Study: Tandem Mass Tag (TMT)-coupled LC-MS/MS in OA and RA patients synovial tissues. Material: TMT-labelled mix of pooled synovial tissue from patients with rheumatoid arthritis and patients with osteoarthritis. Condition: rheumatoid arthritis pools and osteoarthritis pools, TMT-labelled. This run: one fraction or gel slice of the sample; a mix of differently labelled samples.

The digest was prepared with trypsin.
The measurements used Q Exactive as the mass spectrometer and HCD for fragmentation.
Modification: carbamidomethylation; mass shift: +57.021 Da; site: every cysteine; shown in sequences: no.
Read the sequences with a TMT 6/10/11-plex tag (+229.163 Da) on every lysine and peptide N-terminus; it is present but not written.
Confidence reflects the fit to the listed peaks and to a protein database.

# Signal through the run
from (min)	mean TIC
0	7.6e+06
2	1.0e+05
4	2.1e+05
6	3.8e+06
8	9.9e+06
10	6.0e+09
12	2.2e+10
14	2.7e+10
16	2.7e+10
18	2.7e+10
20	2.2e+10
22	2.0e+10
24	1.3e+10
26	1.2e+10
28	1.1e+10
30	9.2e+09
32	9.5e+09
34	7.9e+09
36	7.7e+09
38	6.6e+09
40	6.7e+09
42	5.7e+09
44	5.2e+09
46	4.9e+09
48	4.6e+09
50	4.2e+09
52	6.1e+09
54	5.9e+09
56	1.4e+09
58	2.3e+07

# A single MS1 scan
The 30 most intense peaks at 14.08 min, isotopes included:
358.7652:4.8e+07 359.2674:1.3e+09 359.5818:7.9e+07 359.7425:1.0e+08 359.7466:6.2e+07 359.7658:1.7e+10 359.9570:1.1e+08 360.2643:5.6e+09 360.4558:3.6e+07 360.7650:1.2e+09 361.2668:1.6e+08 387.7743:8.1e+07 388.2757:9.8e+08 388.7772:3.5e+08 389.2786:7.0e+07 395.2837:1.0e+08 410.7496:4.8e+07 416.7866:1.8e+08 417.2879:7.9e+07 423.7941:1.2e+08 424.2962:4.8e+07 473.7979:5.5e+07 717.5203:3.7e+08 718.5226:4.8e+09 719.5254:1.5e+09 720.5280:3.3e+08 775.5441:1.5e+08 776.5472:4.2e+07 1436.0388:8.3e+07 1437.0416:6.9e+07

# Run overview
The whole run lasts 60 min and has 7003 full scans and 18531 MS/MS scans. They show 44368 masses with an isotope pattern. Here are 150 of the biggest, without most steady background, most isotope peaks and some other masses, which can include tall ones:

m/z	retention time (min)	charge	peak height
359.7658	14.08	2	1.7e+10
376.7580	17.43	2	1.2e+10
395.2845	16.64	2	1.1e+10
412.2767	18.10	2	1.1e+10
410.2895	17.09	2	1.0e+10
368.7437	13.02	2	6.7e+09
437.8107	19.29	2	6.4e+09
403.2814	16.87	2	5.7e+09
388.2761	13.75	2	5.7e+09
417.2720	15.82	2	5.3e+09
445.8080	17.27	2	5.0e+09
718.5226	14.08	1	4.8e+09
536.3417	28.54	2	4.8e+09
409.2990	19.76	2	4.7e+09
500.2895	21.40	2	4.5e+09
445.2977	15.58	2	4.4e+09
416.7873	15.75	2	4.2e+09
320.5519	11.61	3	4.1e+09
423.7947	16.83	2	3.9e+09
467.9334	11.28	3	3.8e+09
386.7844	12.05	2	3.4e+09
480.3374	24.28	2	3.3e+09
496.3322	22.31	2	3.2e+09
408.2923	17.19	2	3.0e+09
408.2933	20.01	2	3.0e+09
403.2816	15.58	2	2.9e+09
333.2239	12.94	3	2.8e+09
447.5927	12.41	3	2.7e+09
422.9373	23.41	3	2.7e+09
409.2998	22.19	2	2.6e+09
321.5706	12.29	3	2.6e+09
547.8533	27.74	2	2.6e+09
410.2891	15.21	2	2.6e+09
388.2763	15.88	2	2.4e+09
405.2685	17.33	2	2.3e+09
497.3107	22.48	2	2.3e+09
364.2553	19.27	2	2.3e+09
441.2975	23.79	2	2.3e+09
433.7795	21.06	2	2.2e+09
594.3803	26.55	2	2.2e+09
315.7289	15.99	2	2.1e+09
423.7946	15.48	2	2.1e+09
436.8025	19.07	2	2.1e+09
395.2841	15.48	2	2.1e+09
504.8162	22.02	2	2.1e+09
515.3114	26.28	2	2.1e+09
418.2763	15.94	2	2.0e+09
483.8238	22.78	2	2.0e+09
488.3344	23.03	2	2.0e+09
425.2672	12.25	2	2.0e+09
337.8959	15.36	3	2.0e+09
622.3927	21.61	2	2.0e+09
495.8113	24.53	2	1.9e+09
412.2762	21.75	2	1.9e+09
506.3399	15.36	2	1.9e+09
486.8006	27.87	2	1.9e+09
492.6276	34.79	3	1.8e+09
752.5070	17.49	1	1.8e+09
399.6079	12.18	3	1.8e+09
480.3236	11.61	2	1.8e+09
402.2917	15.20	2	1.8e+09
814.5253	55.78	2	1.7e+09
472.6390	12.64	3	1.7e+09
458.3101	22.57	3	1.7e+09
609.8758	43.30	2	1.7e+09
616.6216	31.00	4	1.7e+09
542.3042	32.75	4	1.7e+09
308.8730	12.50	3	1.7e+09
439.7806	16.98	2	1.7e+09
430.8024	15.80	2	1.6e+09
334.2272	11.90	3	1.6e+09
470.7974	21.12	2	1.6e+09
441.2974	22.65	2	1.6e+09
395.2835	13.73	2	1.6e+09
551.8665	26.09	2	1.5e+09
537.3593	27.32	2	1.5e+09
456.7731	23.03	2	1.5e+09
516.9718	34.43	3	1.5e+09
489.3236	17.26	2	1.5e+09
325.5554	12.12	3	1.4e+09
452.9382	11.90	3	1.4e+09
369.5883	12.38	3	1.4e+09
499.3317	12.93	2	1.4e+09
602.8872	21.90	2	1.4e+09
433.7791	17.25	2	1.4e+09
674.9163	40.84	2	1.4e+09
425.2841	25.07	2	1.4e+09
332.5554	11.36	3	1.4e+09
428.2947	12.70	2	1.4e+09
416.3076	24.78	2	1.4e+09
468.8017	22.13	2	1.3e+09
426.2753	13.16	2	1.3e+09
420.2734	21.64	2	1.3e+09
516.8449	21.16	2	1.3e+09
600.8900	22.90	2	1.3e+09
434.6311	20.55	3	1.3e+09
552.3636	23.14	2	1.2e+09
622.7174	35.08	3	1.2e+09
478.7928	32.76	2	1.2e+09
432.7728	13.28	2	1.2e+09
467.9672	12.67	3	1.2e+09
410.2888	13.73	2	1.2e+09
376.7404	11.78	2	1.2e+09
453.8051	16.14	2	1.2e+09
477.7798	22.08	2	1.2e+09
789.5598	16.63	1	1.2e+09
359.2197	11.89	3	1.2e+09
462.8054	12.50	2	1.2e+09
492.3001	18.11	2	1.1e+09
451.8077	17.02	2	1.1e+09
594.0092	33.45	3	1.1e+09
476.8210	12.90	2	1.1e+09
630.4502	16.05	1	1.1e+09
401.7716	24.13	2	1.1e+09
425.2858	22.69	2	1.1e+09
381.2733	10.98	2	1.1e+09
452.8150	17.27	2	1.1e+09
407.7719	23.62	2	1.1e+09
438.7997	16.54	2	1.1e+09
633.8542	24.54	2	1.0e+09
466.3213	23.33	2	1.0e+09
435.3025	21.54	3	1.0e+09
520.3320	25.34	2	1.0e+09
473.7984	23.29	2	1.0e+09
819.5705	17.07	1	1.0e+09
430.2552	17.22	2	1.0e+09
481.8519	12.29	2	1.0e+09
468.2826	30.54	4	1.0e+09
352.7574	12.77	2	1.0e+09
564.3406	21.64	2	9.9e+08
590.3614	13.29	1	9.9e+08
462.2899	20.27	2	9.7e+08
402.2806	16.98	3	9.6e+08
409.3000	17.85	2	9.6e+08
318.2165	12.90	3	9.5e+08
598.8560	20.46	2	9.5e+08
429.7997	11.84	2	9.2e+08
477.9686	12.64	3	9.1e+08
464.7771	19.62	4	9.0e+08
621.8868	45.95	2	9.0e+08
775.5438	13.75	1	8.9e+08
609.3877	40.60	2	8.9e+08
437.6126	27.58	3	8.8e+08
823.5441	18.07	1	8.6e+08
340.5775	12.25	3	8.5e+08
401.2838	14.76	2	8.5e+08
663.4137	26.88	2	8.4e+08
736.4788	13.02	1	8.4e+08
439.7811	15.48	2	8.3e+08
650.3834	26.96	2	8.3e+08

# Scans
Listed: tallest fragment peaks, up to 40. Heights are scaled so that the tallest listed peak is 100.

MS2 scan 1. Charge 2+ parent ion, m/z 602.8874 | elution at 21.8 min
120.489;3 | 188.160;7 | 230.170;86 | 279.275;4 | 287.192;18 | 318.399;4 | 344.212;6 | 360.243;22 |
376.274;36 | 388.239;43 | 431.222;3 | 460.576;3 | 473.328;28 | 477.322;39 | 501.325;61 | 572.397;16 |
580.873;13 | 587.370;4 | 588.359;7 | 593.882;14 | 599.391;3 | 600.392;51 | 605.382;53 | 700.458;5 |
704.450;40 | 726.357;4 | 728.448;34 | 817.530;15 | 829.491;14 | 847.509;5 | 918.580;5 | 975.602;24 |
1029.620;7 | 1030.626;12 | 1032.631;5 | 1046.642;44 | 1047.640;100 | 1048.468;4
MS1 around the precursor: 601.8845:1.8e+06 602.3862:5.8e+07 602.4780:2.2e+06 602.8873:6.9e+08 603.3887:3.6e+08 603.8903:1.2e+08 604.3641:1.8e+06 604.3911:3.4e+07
Interpreted peaks: 376.27 (y1 +K); 477.32 (y2 +T); 605.38 (y3 +Q); 704.45 (y4 +V); 817.53 (y5 +L); 918.58 (y6 +T); 287.19 (b1 +G); 388.24 (b2 +T); 501.33 (b3 +L); 600.39 (b4 +V); 728.45 (b5 +Q); 829.49 (b6 +T); 587.37 (y3-H2O); 588.36 (y3-NH3); 344.21 (y4-NH3²⁺); 360.24 (a2); 473.33 (a3); 572.40 (a4); 700.46 (a5); 593.88 (prec-H2O²⁺); 230.17 (tag ion)
Best match: GTLVQTK
Confidence in the match: almost certain, 99%

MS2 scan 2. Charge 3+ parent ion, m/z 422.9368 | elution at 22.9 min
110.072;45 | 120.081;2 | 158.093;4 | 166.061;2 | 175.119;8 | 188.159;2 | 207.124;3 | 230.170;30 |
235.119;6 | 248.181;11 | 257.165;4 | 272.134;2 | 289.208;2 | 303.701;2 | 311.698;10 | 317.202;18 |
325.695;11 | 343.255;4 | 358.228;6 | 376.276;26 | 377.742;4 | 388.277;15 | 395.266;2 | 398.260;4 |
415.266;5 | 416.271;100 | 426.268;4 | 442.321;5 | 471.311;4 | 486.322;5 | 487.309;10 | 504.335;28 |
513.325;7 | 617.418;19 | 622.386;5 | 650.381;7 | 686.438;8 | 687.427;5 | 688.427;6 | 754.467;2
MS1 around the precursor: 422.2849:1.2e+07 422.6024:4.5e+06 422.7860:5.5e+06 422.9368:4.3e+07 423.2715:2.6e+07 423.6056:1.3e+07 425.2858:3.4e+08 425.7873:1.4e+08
Interpreted peaks: 376.28 (y1 +K); 504.34 (y2 +Q); 617.42 (y3 +L); 377.74 (y4²⁺ +H); 426.27 (y5²⁺ +P); 317.20 (b1 +S); 416.27 (b2 +V); 513.33 (b3 +P); 650.38 (b4 +H); 325.70 (b4²⁺); 486.32 (y2-H2O); 487.31 (y2-NH3); 398.26 (b2-H2O); 289.21 (a1); 388.28 (a2); 622.39 (a4); 207.12 (int(PH-CO)); 235.12 (int(PH)); 110.07 (immonium H); 230.17 (tag ion)
Best match: SVPHLQK
Confidence in the match: almost certain, 99%

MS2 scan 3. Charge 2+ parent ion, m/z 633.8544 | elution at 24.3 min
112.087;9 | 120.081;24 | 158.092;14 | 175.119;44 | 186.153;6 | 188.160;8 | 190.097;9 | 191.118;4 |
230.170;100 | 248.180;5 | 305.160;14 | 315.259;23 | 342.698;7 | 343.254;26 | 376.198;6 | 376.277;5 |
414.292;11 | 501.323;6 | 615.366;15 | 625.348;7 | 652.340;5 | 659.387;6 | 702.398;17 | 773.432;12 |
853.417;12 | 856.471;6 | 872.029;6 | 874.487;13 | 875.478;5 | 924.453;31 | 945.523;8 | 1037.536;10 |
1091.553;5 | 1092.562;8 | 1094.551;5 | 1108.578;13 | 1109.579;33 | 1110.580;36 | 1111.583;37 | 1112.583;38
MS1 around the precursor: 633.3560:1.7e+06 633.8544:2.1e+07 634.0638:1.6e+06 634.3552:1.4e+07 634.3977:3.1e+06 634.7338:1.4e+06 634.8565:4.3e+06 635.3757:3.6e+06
Interpreted peaks: 175.12 (y1 +R); 652.34 (y6); 853.42 (y8 +SN); 924.45 (y9 +A); 343.25 (b1 +I); 414.29 (b2 +A); 501.32 (b3 +S); 615.37 (b4 +N); 702.40 (b5 +S); 773.43 (b6 +A); 874.49 (b7 +T); 945.52 (b8 +A); 158.09 (y1-NH3); 305.16 (y2-NH3); 376.20 (y3-NH3); 856.47 (b7-H2O); 315.26 (a1); 112.09 (immonium R-NH3); 120.08 (immonium F); 230.17 (tag ion)
Best match: IASNSATAFR
Confidence in the match: almost certain, 99%

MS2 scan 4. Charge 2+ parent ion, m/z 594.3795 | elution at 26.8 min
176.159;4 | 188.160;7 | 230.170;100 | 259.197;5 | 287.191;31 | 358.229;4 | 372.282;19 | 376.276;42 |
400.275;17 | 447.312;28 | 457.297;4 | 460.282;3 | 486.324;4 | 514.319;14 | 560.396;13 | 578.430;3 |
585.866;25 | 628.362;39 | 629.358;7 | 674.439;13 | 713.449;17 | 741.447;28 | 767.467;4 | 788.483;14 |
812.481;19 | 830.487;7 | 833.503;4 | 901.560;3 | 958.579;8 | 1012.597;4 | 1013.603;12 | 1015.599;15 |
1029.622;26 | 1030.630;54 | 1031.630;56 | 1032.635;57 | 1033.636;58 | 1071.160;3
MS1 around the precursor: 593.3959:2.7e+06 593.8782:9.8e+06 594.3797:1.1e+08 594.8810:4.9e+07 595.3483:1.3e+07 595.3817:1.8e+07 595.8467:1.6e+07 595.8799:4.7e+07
Interpreted peaks: 376.28 (y1 +K); 447.31 (y2 +A); 560.40 (y3 +L); 674.44 (y4 +N); 788.48 (y5 +N); 901.56 (y6 +L); 287.19 (b1 +G); 400.28 (b2 +L); 514.32 (b3 +N); 628.36 (b4 +N); 741.45 (b5 +L); 812.48 (b6 +A); 259.20 (a1); 372.28 (a2); 486.32 (a3); 713.45 (a5); 585.87 (prec-NH3²⁺); 230.17 (tag ion)
Best match: GLNNLAK
Confidence in the match: almost certain, 99%

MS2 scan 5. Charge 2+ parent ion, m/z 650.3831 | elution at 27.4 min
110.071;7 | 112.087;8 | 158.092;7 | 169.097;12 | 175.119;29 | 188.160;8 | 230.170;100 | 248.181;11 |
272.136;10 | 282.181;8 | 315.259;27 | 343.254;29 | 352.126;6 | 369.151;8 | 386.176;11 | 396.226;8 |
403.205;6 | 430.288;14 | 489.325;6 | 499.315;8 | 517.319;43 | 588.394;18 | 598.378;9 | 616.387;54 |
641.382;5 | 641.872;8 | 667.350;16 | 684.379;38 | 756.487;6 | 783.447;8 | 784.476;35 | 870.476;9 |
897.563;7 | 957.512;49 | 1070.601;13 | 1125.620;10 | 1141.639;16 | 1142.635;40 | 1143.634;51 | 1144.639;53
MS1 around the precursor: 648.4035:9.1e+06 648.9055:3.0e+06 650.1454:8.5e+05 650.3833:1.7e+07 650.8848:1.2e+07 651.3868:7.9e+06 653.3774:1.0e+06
Interpreted peaks: 175.12 (y1 +R); 403.21 (y3 +NN); 684.38 (y6 +PAI); 783.45 (y7 +V); 870.48 (y8 +S); 957.51 (y9 +S); 343.25 (b1 +I); 430.29 (b2 +S); 517.32 (b3 +S); 616.39 (b4 +V); 784.48 (b6 +PA); 897.56 (b7 +I); 158.09 (y1-NH3); 272.14 (y2-NH3); 386.18 (y3-NH3); 667.35 (y6-NH3); 598.38 (b4-H2O); 315.26 (a1); 489.33 (a3); 588.39 (a4); 756.49 (a6); 641.38 (prec-H2O²⁺); 641.87 (prec-NH3²⁺); 169.10 (int(PA)); 282.18 (int(PAI)); 396.23 (int(PAIN)); 112.09 (immonium R-NH3); 230.17 (tag ion)
Best match: ISSVPAINNR
Confidence in the match: almost certain, 99%

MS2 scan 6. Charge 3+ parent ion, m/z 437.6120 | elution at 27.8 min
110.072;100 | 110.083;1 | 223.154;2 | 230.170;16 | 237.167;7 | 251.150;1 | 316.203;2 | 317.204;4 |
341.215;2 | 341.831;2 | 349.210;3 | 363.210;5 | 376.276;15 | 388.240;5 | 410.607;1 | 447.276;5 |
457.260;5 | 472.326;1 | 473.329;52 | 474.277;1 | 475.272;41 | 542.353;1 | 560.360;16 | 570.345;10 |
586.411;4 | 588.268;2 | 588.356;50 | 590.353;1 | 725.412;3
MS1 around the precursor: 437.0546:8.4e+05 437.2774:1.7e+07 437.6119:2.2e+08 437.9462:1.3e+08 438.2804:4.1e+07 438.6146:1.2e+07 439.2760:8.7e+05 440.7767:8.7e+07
Interpreted peaks: 376.28 (y1 +K); 473.33 (y2 +P); 237.17 (y2²⁺); 586.41 (y3 +L); 317.20 (b1 +S); 388.24 (b2 +A); 475.27 (b3 +S); 588.36 (b4 +L); 725.41 (b5 +H); 363.21 (b5²⁺); 457.26 (b3-H2O); 570.35 (b4-H2O); 447.28 (a3); 560.36 (a4); 223.15 (int(LH-CO)); 251.15 (int(LH)); 110.07 (immonium H); 230.17 (tag ion)
Best match: SASLHLPK
Confidence in the match: almost certain, 99%

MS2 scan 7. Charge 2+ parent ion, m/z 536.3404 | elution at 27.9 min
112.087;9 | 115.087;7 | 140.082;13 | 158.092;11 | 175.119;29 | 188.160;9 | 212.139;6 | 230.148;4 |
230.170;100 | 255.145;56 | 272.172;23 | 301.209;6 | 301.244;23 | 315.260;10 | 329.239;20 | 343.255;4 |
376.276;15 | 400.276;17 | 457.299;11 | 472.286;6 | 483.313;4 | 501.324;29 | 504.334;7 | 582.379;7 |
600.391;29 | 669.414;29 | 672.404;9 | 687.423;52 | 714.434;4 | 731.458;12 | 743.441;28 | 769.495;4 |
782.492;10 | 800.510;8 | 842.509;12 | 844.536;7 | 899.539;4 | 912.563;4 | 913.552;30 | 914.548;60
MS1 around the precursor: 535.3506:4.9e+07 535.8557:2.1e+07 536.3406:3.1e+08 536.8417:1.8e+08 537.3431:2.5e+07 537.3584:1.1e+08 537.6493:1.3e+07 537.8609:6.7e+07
Interpreted peaks: 175.12 (y1 +R); 272.17 (y2 +P); 472.29 (y4 +SL); 672.40 (y6 +TV); 743.44 (y7 +A); 329.24 (b1 +V); 400.28 (b2 +A); 501.32 (b3 +T); 600.39 (b4 +V); 687.42 (b5 +S); 800.51 (b6 +L); 158.09 (y1-NH3); 255.15 (y2-NH3); 483.31 (b3-H2O); 582.38 (b4-H2O); 669.41 (b5-H2O); 782.49 (b6-H2O); 301.24 (a1); 112.09 (immonium R-NH3); 230.17 (tag ion)
Best match: VATVSLPR
Confidence in the match: almost certain, 99%

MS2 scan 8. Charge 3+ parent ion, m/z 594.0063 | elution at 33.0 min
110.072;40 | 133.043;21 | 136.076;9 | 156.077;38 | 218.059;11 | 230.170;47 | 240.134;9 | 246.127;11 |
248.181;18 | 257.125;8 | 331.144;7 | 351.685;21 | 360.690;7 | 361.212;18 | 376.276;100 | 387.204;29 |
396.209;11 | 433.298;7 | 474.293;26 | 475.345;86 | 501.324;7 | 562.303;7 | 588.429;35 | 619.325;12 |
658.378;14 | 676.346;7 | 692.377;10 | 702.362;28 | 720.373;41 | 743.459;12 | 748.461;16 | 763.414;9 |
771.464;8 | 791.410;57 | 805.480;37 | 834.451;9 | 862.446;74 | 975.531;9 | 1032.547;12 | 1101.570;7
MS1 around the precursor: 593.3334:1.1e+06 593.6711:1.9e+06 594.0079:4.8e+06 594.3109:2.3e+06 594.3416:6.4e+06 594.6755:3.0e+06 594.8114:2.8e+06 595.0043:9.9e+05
Interpreted peaks: 376.28 (y1 +K); 475.35 (y2 +V); 588.43 (y3 +L); 748.46 (y4 +C); 805.48 (y5 +G); 562.30 (b4); 619.33 (b5 +G); 720.37 (b6 +T); 791.41 (b7 +A); 862.45 (b8 +A); 975.53 (b9 +L); 1032.55 (b10 +G); 702.36 (b6-H2O); 692.38 (a6); 763.41 (a7); 834.45 (a8); 218.06 (int(GC)); 331.14 (int(LGC)); 133.04 (immonium C(cam)); 230.17 (tag ion)
Best match: STSGGTAALGCLVK
Confidence in the match: almost certain, 99%

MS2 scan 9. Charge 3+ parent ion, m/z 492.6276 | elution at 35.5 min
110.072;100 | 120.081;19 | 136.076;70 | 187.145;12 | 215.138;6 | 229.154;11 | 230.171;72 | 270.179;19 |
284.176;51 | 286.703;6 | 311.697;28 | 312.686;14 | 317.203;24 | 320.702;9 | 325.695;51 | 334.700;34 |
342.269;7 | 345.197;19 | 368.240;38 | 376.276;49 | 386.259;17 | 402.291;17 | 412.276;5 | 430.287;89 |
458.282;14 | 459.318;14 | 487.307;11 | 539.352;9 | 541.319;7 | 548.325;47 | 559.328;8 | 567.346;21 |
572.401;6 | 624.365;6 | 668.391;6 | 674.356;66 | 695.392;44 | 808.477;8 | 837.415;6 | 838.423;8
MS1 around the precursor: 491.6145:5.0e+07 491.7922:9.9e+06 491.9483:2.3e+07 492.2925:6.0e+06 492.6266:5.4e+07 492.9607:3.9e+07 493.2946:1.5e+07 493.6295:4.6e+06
Interpreted peaks: 376.28 (y1 +K); 548.33 (y3 +GD); 695.39 (y4 +F); 808.48 (y5 +L); 317.20 (b1 +S); 430.29 (b2 +L); 567.35 (b3 +H); 284.18 (b3²⁺); 668.39 (b4 +T); 334.70 (b4²⁺); 412.28 (b2-H2O); 325.70 (b4-H2O²⁺); 402.29 (a2); 539.35 (a3); 187.15 (int(TL-CO)); 215.14 (int(TL)); 110.07 (immonium H); 120.08 (immonium F); 230.17 (tag ion)
Best match: SLHTLFGDK
Confidence in the match: almost certain, 99%

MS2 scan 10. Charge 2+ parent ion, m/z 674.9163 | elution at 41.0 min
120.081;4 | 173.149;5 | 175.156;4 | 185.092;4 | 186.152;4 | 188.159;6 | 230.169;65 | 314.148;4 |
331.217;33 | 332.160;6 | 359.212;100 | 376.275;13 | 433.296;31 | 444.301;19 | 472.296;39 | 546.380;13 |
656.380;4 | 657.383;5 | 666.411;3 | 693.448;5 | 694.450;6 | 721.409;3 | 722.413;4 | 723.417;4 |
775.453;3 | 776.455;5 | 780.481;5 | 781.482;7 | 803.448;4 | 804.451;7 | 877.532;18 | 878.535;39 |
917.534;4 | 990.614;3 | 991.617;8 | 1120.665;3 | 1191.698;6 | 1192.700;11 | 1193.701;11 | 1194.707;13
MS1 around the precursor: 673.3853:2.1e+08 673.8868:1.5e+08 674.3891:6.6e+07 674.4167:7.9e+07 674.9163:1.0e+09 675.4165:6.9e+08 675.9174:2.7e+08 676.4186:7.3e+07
Interpreted peaks: 376.28 (y1 +K); 433.30 (y2 +G); 546.38 (y3 +L); 693.45 (y4 +F); 780.48 (y5 +S); 877.53 (y6 +P); 990.61 (y7 +L); 359.21 (b1 +E); 472.30 (b2 +L); 656.38 (b4 +PS); 803.45 (b5 +F); 331.22 (a1); 444.30 (a2); 775.45 (a5); 185.09 (int(PS)); 314.15 (int(PSF-H2O)); 332.16 (int(PSF)); 120.08 (immonium F); 230.17 (tag ion)
Best match: ELPSFLGK
Confidence in the match: almost certain, 99%

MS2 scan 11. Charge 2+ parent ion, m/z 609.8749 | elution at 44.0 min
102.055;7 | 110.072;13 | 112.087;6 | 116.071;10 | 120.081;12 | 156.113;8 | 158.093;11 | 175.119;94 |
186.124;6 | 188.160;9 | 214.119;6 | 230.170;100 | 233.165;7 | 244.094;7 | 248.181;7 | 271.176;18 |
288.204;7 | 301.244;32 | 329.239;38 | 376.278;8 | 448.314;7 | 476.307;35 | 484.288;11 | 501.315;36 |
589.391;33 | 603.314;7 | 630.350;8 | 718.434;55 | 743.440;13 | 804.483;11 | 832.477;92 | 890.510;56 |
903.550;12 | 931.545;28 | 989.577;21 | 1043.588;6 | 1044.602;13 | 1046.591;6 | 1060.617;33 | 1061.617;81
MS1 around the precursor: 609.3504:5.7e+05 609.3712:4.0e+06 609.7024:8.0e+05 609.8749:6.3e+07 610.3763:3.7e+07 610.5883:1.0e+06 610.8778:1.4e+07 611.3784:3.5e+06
Interpreted peaks: 175.12 (y1 +R); 288.20 (y2 +I); 501.32 (y4 +NV); 743.44 (y6 +LE); 890.51 (y7 +F); 329.24 (b1 +V); 476.31 (b2 +F); 589.39 (b3 +L); 718.43 (b4 +E); 832.48 (b5 +N); 931.55 (b6 +V); 158.09 (y1-NH3); 271.18 (y2-NH3); 484.29 (y4-NH3); 301.24 (a1); 448.31 (a2); 804.48 (a5); 903.55 (a6); 186.12 (int(NV-CO)); 214.12 (int(NV)); 244.09 (int(EN)); 102.06 (immonium E); 112.09 (immonium R-NH3); 120.08 (immonium F); 230.17 (tag ion)
Best match: VFLENVIR
Confidence in the match: almost certain, 99%

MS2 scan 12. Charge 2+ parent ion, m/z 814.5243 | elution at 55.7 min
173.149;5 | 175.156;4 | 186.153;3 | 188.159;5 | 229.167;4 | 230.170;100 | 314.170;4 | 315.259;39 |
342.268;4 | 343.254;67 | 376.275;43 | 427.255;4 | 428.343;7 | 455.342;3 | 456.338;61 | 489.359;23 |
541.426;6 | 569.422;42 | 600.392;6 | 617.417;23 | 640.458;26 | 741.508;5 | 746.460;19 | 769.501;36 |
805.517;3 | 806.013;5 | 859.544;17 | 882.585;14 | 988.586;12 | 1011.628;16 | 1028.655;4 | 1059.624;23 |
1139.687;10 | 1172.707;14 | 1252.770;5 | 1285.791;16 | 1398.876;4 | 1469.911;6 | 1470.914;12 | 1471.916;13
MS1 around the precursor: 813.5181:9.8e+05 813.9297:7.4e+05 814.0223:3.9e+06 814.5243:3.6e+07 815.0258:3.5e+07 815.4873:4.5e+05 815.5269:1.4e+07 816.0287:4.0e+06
Interpreted peaks: 376.28 (y1 +K); 489.36 (y2 +L); 617.42 (y3 +Q); 746.46 (y4 +E); 859.54 (y5 +L); 988.59 (y6 +E); 1059.62 (y7 +A); 1172.71 (y8 +L); 1285.79 (y9 +L); 343.25 (b1 +I); 456.34 (b2 +L); 569.42 (b3 +L); 640.46 (b4 +A); 769.50 (b5 +E); 882.59 (b6 +L); 1011.63 (b7 +E); 1139.69 (b8 +Q); 1252.77 (b9 +L); 600.39 (y3-NH3); 315.26 (a1); 428.34 (a2); 541.43 (a3); 741.51 (a5); 805.52 (prec-H2O²⁺); 806.01 (prec-NH3²⁺); 314.17 (int(LAE)); 427.26 (int(LLAE)); 230.17 (tag ion)
Best match: ILLAELEQLK
Confidence in the match: almost certain, 99%

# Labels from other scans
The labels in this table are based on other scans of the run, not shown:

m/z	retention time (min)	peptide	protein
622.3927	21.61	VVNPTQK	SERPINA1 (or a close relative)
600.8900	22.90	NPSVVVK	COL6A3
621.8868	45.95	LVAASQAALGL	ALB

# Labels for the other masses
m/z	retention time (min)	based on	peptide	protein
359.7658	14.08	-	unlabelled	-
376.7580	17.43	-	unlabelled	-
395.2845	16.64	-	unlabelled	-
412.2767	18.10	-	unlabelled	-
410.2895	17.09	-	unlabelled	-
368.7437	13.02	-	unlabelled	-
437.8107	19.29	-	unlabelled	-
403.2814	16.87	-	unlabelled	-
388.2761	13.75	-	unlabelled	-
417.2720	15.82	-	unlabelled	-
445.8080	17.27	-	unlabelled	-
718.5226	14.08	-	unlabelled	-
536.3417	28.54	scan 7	VATVSLPR	Trypsin (P00761) of Sus scrofa, a contaminant
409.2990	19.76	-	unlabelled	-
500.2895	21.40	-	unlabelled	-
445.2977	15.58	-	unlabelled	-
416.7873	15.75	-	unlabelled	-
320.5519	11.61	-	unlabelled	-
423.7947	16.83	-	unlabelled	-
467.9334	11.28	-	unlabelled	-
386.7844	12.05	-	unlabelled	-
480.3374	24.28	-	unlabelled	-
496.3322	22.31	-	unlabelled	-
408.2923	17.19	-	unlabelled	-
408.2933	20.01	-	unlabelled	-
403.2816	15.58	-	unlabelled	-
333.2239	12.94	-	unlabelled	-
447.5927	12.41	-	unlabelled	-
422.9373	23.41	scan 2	SVPHLQK	ANXA2 (or a close relative)
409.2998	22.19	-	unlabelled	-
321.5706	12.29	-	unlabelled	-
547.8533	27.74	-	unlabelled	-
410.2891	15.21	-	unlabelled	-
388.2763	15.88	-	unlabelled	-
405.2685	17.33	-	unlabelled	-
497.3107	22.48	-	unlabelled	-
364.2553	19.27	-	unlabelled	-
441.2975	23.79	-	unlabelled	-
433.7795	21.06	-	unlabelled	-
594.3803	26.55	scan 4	GLNNLAK	DCN
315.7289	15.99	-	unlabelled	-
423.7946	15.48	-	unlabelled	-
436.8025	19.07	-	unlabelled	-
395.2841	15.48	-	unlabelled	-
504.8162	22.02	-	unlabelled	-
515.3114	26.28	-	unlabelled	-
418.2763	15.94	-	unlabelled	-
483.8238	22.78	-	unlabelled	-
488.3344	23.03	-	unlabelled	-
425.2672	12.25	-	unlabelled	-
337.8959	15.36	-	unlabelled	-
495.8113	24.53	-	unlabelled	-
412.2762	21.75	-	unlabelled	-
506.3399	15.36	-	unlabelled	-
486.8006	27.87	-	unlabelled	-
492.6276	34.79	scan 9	SLHTLFGDK	ALB
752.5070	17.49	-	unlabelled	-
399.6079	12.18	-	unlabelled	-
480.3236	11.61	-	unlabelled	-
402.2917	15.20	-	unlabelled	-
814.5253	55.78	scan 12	ILLAELEQLK	VIM
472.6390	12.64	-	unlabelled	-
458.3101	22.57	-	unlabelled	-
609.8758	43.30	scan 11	VFLENVIR	H4C1
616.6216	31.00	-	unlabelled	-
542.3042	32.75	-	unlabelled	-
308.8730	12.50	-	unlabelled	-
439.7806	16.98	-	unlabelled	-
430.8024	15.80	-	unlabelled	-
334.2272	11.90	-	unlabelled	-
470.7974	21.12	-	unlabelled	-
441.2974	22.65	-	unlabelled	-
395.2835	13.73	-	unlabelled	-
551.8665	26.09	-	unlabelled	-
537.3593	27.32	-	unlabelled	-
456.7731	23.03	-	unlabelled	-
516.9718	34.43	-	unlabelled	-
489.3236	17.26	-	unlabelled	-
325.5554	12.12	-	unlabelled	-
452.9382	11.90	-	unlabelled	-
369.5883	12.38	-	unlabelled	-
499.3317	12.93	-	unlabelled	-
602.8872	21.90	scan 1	GTLVQTK	H1-4 (or a close relative)
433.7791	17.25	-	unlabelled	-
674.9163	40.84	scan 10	ELPSFLGK	S100A4
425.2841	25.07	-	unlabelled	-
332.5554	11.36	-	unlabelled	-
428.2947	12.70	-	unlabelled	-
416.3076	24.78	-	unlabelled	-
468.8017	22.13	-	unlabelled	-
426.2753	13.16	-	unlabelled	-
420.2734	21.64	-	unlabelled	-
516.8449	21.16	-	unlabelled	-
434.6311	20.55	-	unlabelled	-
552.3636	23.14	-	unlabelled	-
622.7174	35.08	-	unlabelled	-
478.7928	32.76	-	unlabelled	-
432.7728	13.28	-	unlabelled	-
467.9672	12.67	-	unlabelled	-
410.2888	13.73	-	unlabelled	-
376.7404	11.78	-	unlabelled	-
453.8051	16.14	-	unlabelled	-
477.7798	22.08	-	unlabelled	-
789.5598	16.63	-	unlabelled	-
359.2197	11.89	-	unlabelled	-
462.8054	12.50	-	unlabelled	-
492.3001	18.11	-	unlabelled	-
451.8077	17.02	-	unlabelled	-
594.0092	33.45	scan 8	STSGGTAALGCLVK	Immunoglobulin gamma-1 heavy chain (P0DOX5) (or a close relative)
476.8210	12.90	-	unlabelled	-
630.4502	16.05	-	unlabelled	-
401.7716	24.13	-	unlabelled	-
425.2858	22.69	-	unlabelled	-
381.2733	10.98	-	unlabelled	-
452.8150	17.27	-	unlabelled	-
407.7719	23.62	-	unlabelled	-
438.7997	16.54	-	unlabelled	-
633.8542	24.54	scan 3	IASNSATAFR	COL6A3
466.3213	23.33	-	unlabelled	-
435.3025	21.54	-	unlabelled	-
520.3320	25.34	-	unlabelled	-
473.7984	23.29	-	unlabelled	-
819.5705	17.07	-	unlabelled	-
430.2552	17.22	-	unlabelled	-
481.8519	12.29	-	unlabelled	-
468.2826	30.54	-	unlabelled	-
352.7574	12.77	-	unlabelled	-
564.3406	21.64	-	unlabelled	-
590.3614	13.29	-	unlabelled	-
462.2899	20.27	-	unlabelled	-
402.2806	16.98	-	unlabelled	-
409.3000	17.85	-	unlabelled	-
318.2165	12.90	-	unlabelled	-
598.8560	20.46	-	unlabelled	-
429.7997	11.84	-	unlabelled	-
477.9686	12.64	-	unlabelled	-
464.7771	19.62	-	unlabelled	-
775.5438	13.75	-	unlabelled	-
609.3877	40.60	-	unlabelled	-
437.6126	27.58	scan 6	SASLHLPK	SERPINA1
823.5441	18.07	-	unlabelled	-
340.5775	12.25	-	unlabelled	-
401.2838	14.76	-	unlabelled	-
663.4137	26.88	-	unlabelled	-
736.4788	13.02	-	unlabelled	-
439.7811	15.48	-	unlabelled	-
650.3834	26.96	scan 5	ISSVPAINNR	PRELP

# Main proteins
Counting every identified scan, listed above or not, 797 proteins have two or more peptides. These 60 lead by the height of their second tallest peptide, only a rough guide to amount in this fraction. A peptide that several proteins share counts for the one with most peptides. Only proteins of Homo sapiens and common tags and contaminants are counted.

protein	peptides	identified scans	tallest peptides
Histone H4 (H4C1, P62805)	4	14	1.7e+09 1.5e+09 1.9e+08
Collagen alpha-3(VI) chain (COL6A3, P12111)	49	91	1.3e+09 1.0e+09 5.9e+08
Albumin (ALB, P02768)	44	95	1.8e+09 9.0e+08 8.1e+08
Alpha-1-antitrypsin (SERPINA1, P01009)	13	22	2.0e+09 8.8e+08 2.3e+08
Hemoglobin subunit beta (HBB, P68871)	10	47	2.1e+09 7.3e+08 4.6e+08
Prolargin (PRELP, P51888)	14	27	8.3e+08 7.3e+08 4.4e+08
Histone H2B type 1-K (H2BC12, O60814) (or a close relative)	9	18	1.2e+09 7.0e+08 1.6e+08
Serotransferrin (TF, P02787)	20	42	5.0e+08 4.5e+08 2.0e+08
Trypsin (P00761, Sus scrofa), a common contaminant	4	13	4.8e+09 3.9e+08 6.2e+07
Myosin light chain 1/3, skeletal muscle isoform (MYL1, P05976)	5	11	4.4e+08 3.3e+08 3.0e+08
Collagen alpha-1(VI) chain (COL6A1, P12109)	11	19	4.0e+08 2.9e+08 2.5e+08
Elongation factor 1-alpha 1 (EEF1A1, P68104) (or a close relative)	10	18	3.9e+08 2.9e+08 5.1e+07
Haptoglobin (HP, P00738)	6	11	5.0e+08 2.9e+08 1.2e+08
Myosin-1 (MYH1, P12882)	26	38	3.8e+08 2.8e+08 2.3e+08
Hemoglobin subunit alpha (HBA1, P69905)	15	25	6.4e+08 2.7e+08 1.0e+08
Immunoglobulin gamma-1 heavy chain (P0DOX5)	13	36	1.1e+09 2.6e+08 2.5e+08
Hemopexin (HPX, P02790)	6	12	3.9e+08 2.6e+08 9.3e+07
Lumican (LUM, P51884)	9	28	2.7e+08 2.5e+08 2.5e+08
Asporin (ASPN, Q9BXN1)	11	25	3.5e+08 2.4e+08 8.6e+07
Biglycan (BGN, P21810)	8	19	6.5e+08 2.4e+08 4.3e+07
Prelamin-A/C (LMNA, P02545)	8	13	3.3e+08 2.4e+08 9.6e+07
Apolipoprotein A-I (APOA1, P02647)	2	10	5.6e+08 2.4e+08
Neuroblast differentiation-associated protein AHNAK (AHNAK, Q09666)	26	44	4.0e+08 2.3e+08 1.5e+08
Complement C3 (C3, P01024)	18	27	2.8e+08 2.3e+08 2.3e+08
Protein disulfide-isomerase (P4HB, P07237)	6	8	3.1e+08 2.3e+08 1.8e+08
Filamin-A (FLNA, P21333)	22	29	3.6e+08 2.2e+08 2.1e+08
Glyceraldehyde-3-phosphate dehydrogenase (GAPDH, P04406)	9	21	7.1e+08 2.2e+08 1.5e+08
ADP/ATP translocase 2 (SLC25A5, P05141)	6	7	2.4e+08 2.2e+08 1.5e+08
Fibronectin (FN1, P02751)	24	50	2.6e+08 2.0e+08 1.1e+08
Collagen alpha-1(III) chain (COL3A1, P02461)	11	21	2.4e+08 2.0e+08 8.4e+07
Coagulation factor XIII A chain (F13A1, P00488)	12	19	3.1e+08 2.0e+08 1.8e+08
Histone H1.4 (H1-4, P10412) (or a close relative)	6	7	1.4e+09 2.0e+08 2.7e+07
Decorin (DCN, P07585)	6	7	2.2e+09 2.0e+08 1.1e+07
Isoform 1 of Four and a half LIM domains protein 1 (FHL1, Q13642-1) (or a close relative)	4	5	3.2e+08 2.0e+08 7.6e+06
Alpha-2-macroglobulin (A2M, P01023)	18	24	2.8e+08 1.9e+08 1.8e+08
Vimentin (VIM, P08670)	15	22	1.7e+09 1.9e+08 9.7e+07
Fructose-bisphosphate aldolase A (ALDOA, P04075)	6	10	5.3e+08 1.9e+08 4.8e+07
Collagen alpha-1(I) chain (COL1A1, P02452)	12	24	3.2e+08 1.6e+08 1.2e+08
Fibrinogen beta chain (FGB, P02675)	11	15	3.5e+08 1.5e+08 7.8e+07
Tubulin alpha-1B chain (TUBA1B, P68363) (or a close relative)	8	12	2.6e+08 1.4e+08 2.7e+07
Heat shock protein HSP 90-alpha (HSP90AA1, P07900)	5	12	3.7e+08 1.4e+08 1.3e+08
Ras GTPase-activating-like protein IQGAP1 (IQGAP1, P46940)	9	11	1.9e+08 1.4e+08 3.8e+07
All-trans-retinol dehydrogenase [NAD(+)] ADH1B (ADH1B, P00325)	7	10	1.8e+08 1.4e+08 6.3e+07
Collagen alpha-1(V) chain (COL5A1, P20908)	4	6	2.7e+08 1.4e+08 3.2e+07
Immunoglobulin kappa light chain (P0DOX7)	9	27	2.7e+08 1.3e+08 2.6e+07
Transgelin (TAGLN, Q01995)	4	11	1.4e+08 1.3e+08 6.4e+07
Large ribosomal subunit protein eL8 (RPL7A, P62424)	3	4	1.9e+08 1.3e+08 1.5e+07
Immunoglobulin heavy constant gamma 2 (IGHG2, P01859)	6	31	5.3e+08 1.2e+08 7.3e+07
Moesin (MSN, P26038)	6	13	1.6e+08 1.2e+08 2.2e+07
Annexin A5 (ANXA5, P08758)	3	3	3.1e+08 1.2e+08 2.9e+06
Mimecan (OGN, P20774)	7	15	2.4e+08 1.0e+08 7.1e+07
Phosphoglycerate kinase 1 (PGK1, P00558)	7	9	1.2e+08 1.0e+08 2.4e+07
Talin-1 (TLN1, Q9Y490)	21	28	1.0e+08 9.6e+07 8.0e+07
Carbonic anhydrase 3 (CA3, P07451)	4	8	1.7e+08 9.0e+07 5.8e+06
Annexin A2 (ANXA2, P07355)	7	11	2.7e+09 8.9e+07 1.0e+07
Myosin-9 (MYH9, P35579)	13	17	5.4e+08 8.8e+07 8.4e+07
Myosin-7 (MYH7, P12883)	8	13	3.5e+08 8.8e+07 8.3e+07
Myosin-2 (MYH2, Q9UKX2)	5	7	1.3e+08 8.5e+07 3.8e+07
Collagen alpha-1(XIV) chain (COL14A1, Q05707)	15	26	2.2e+08 8.1e+07 5.8e+07
Alpha-actinin-4 (ACTN4, O43707)	9	11	2.2e+08 8.0e+07 4.5e+07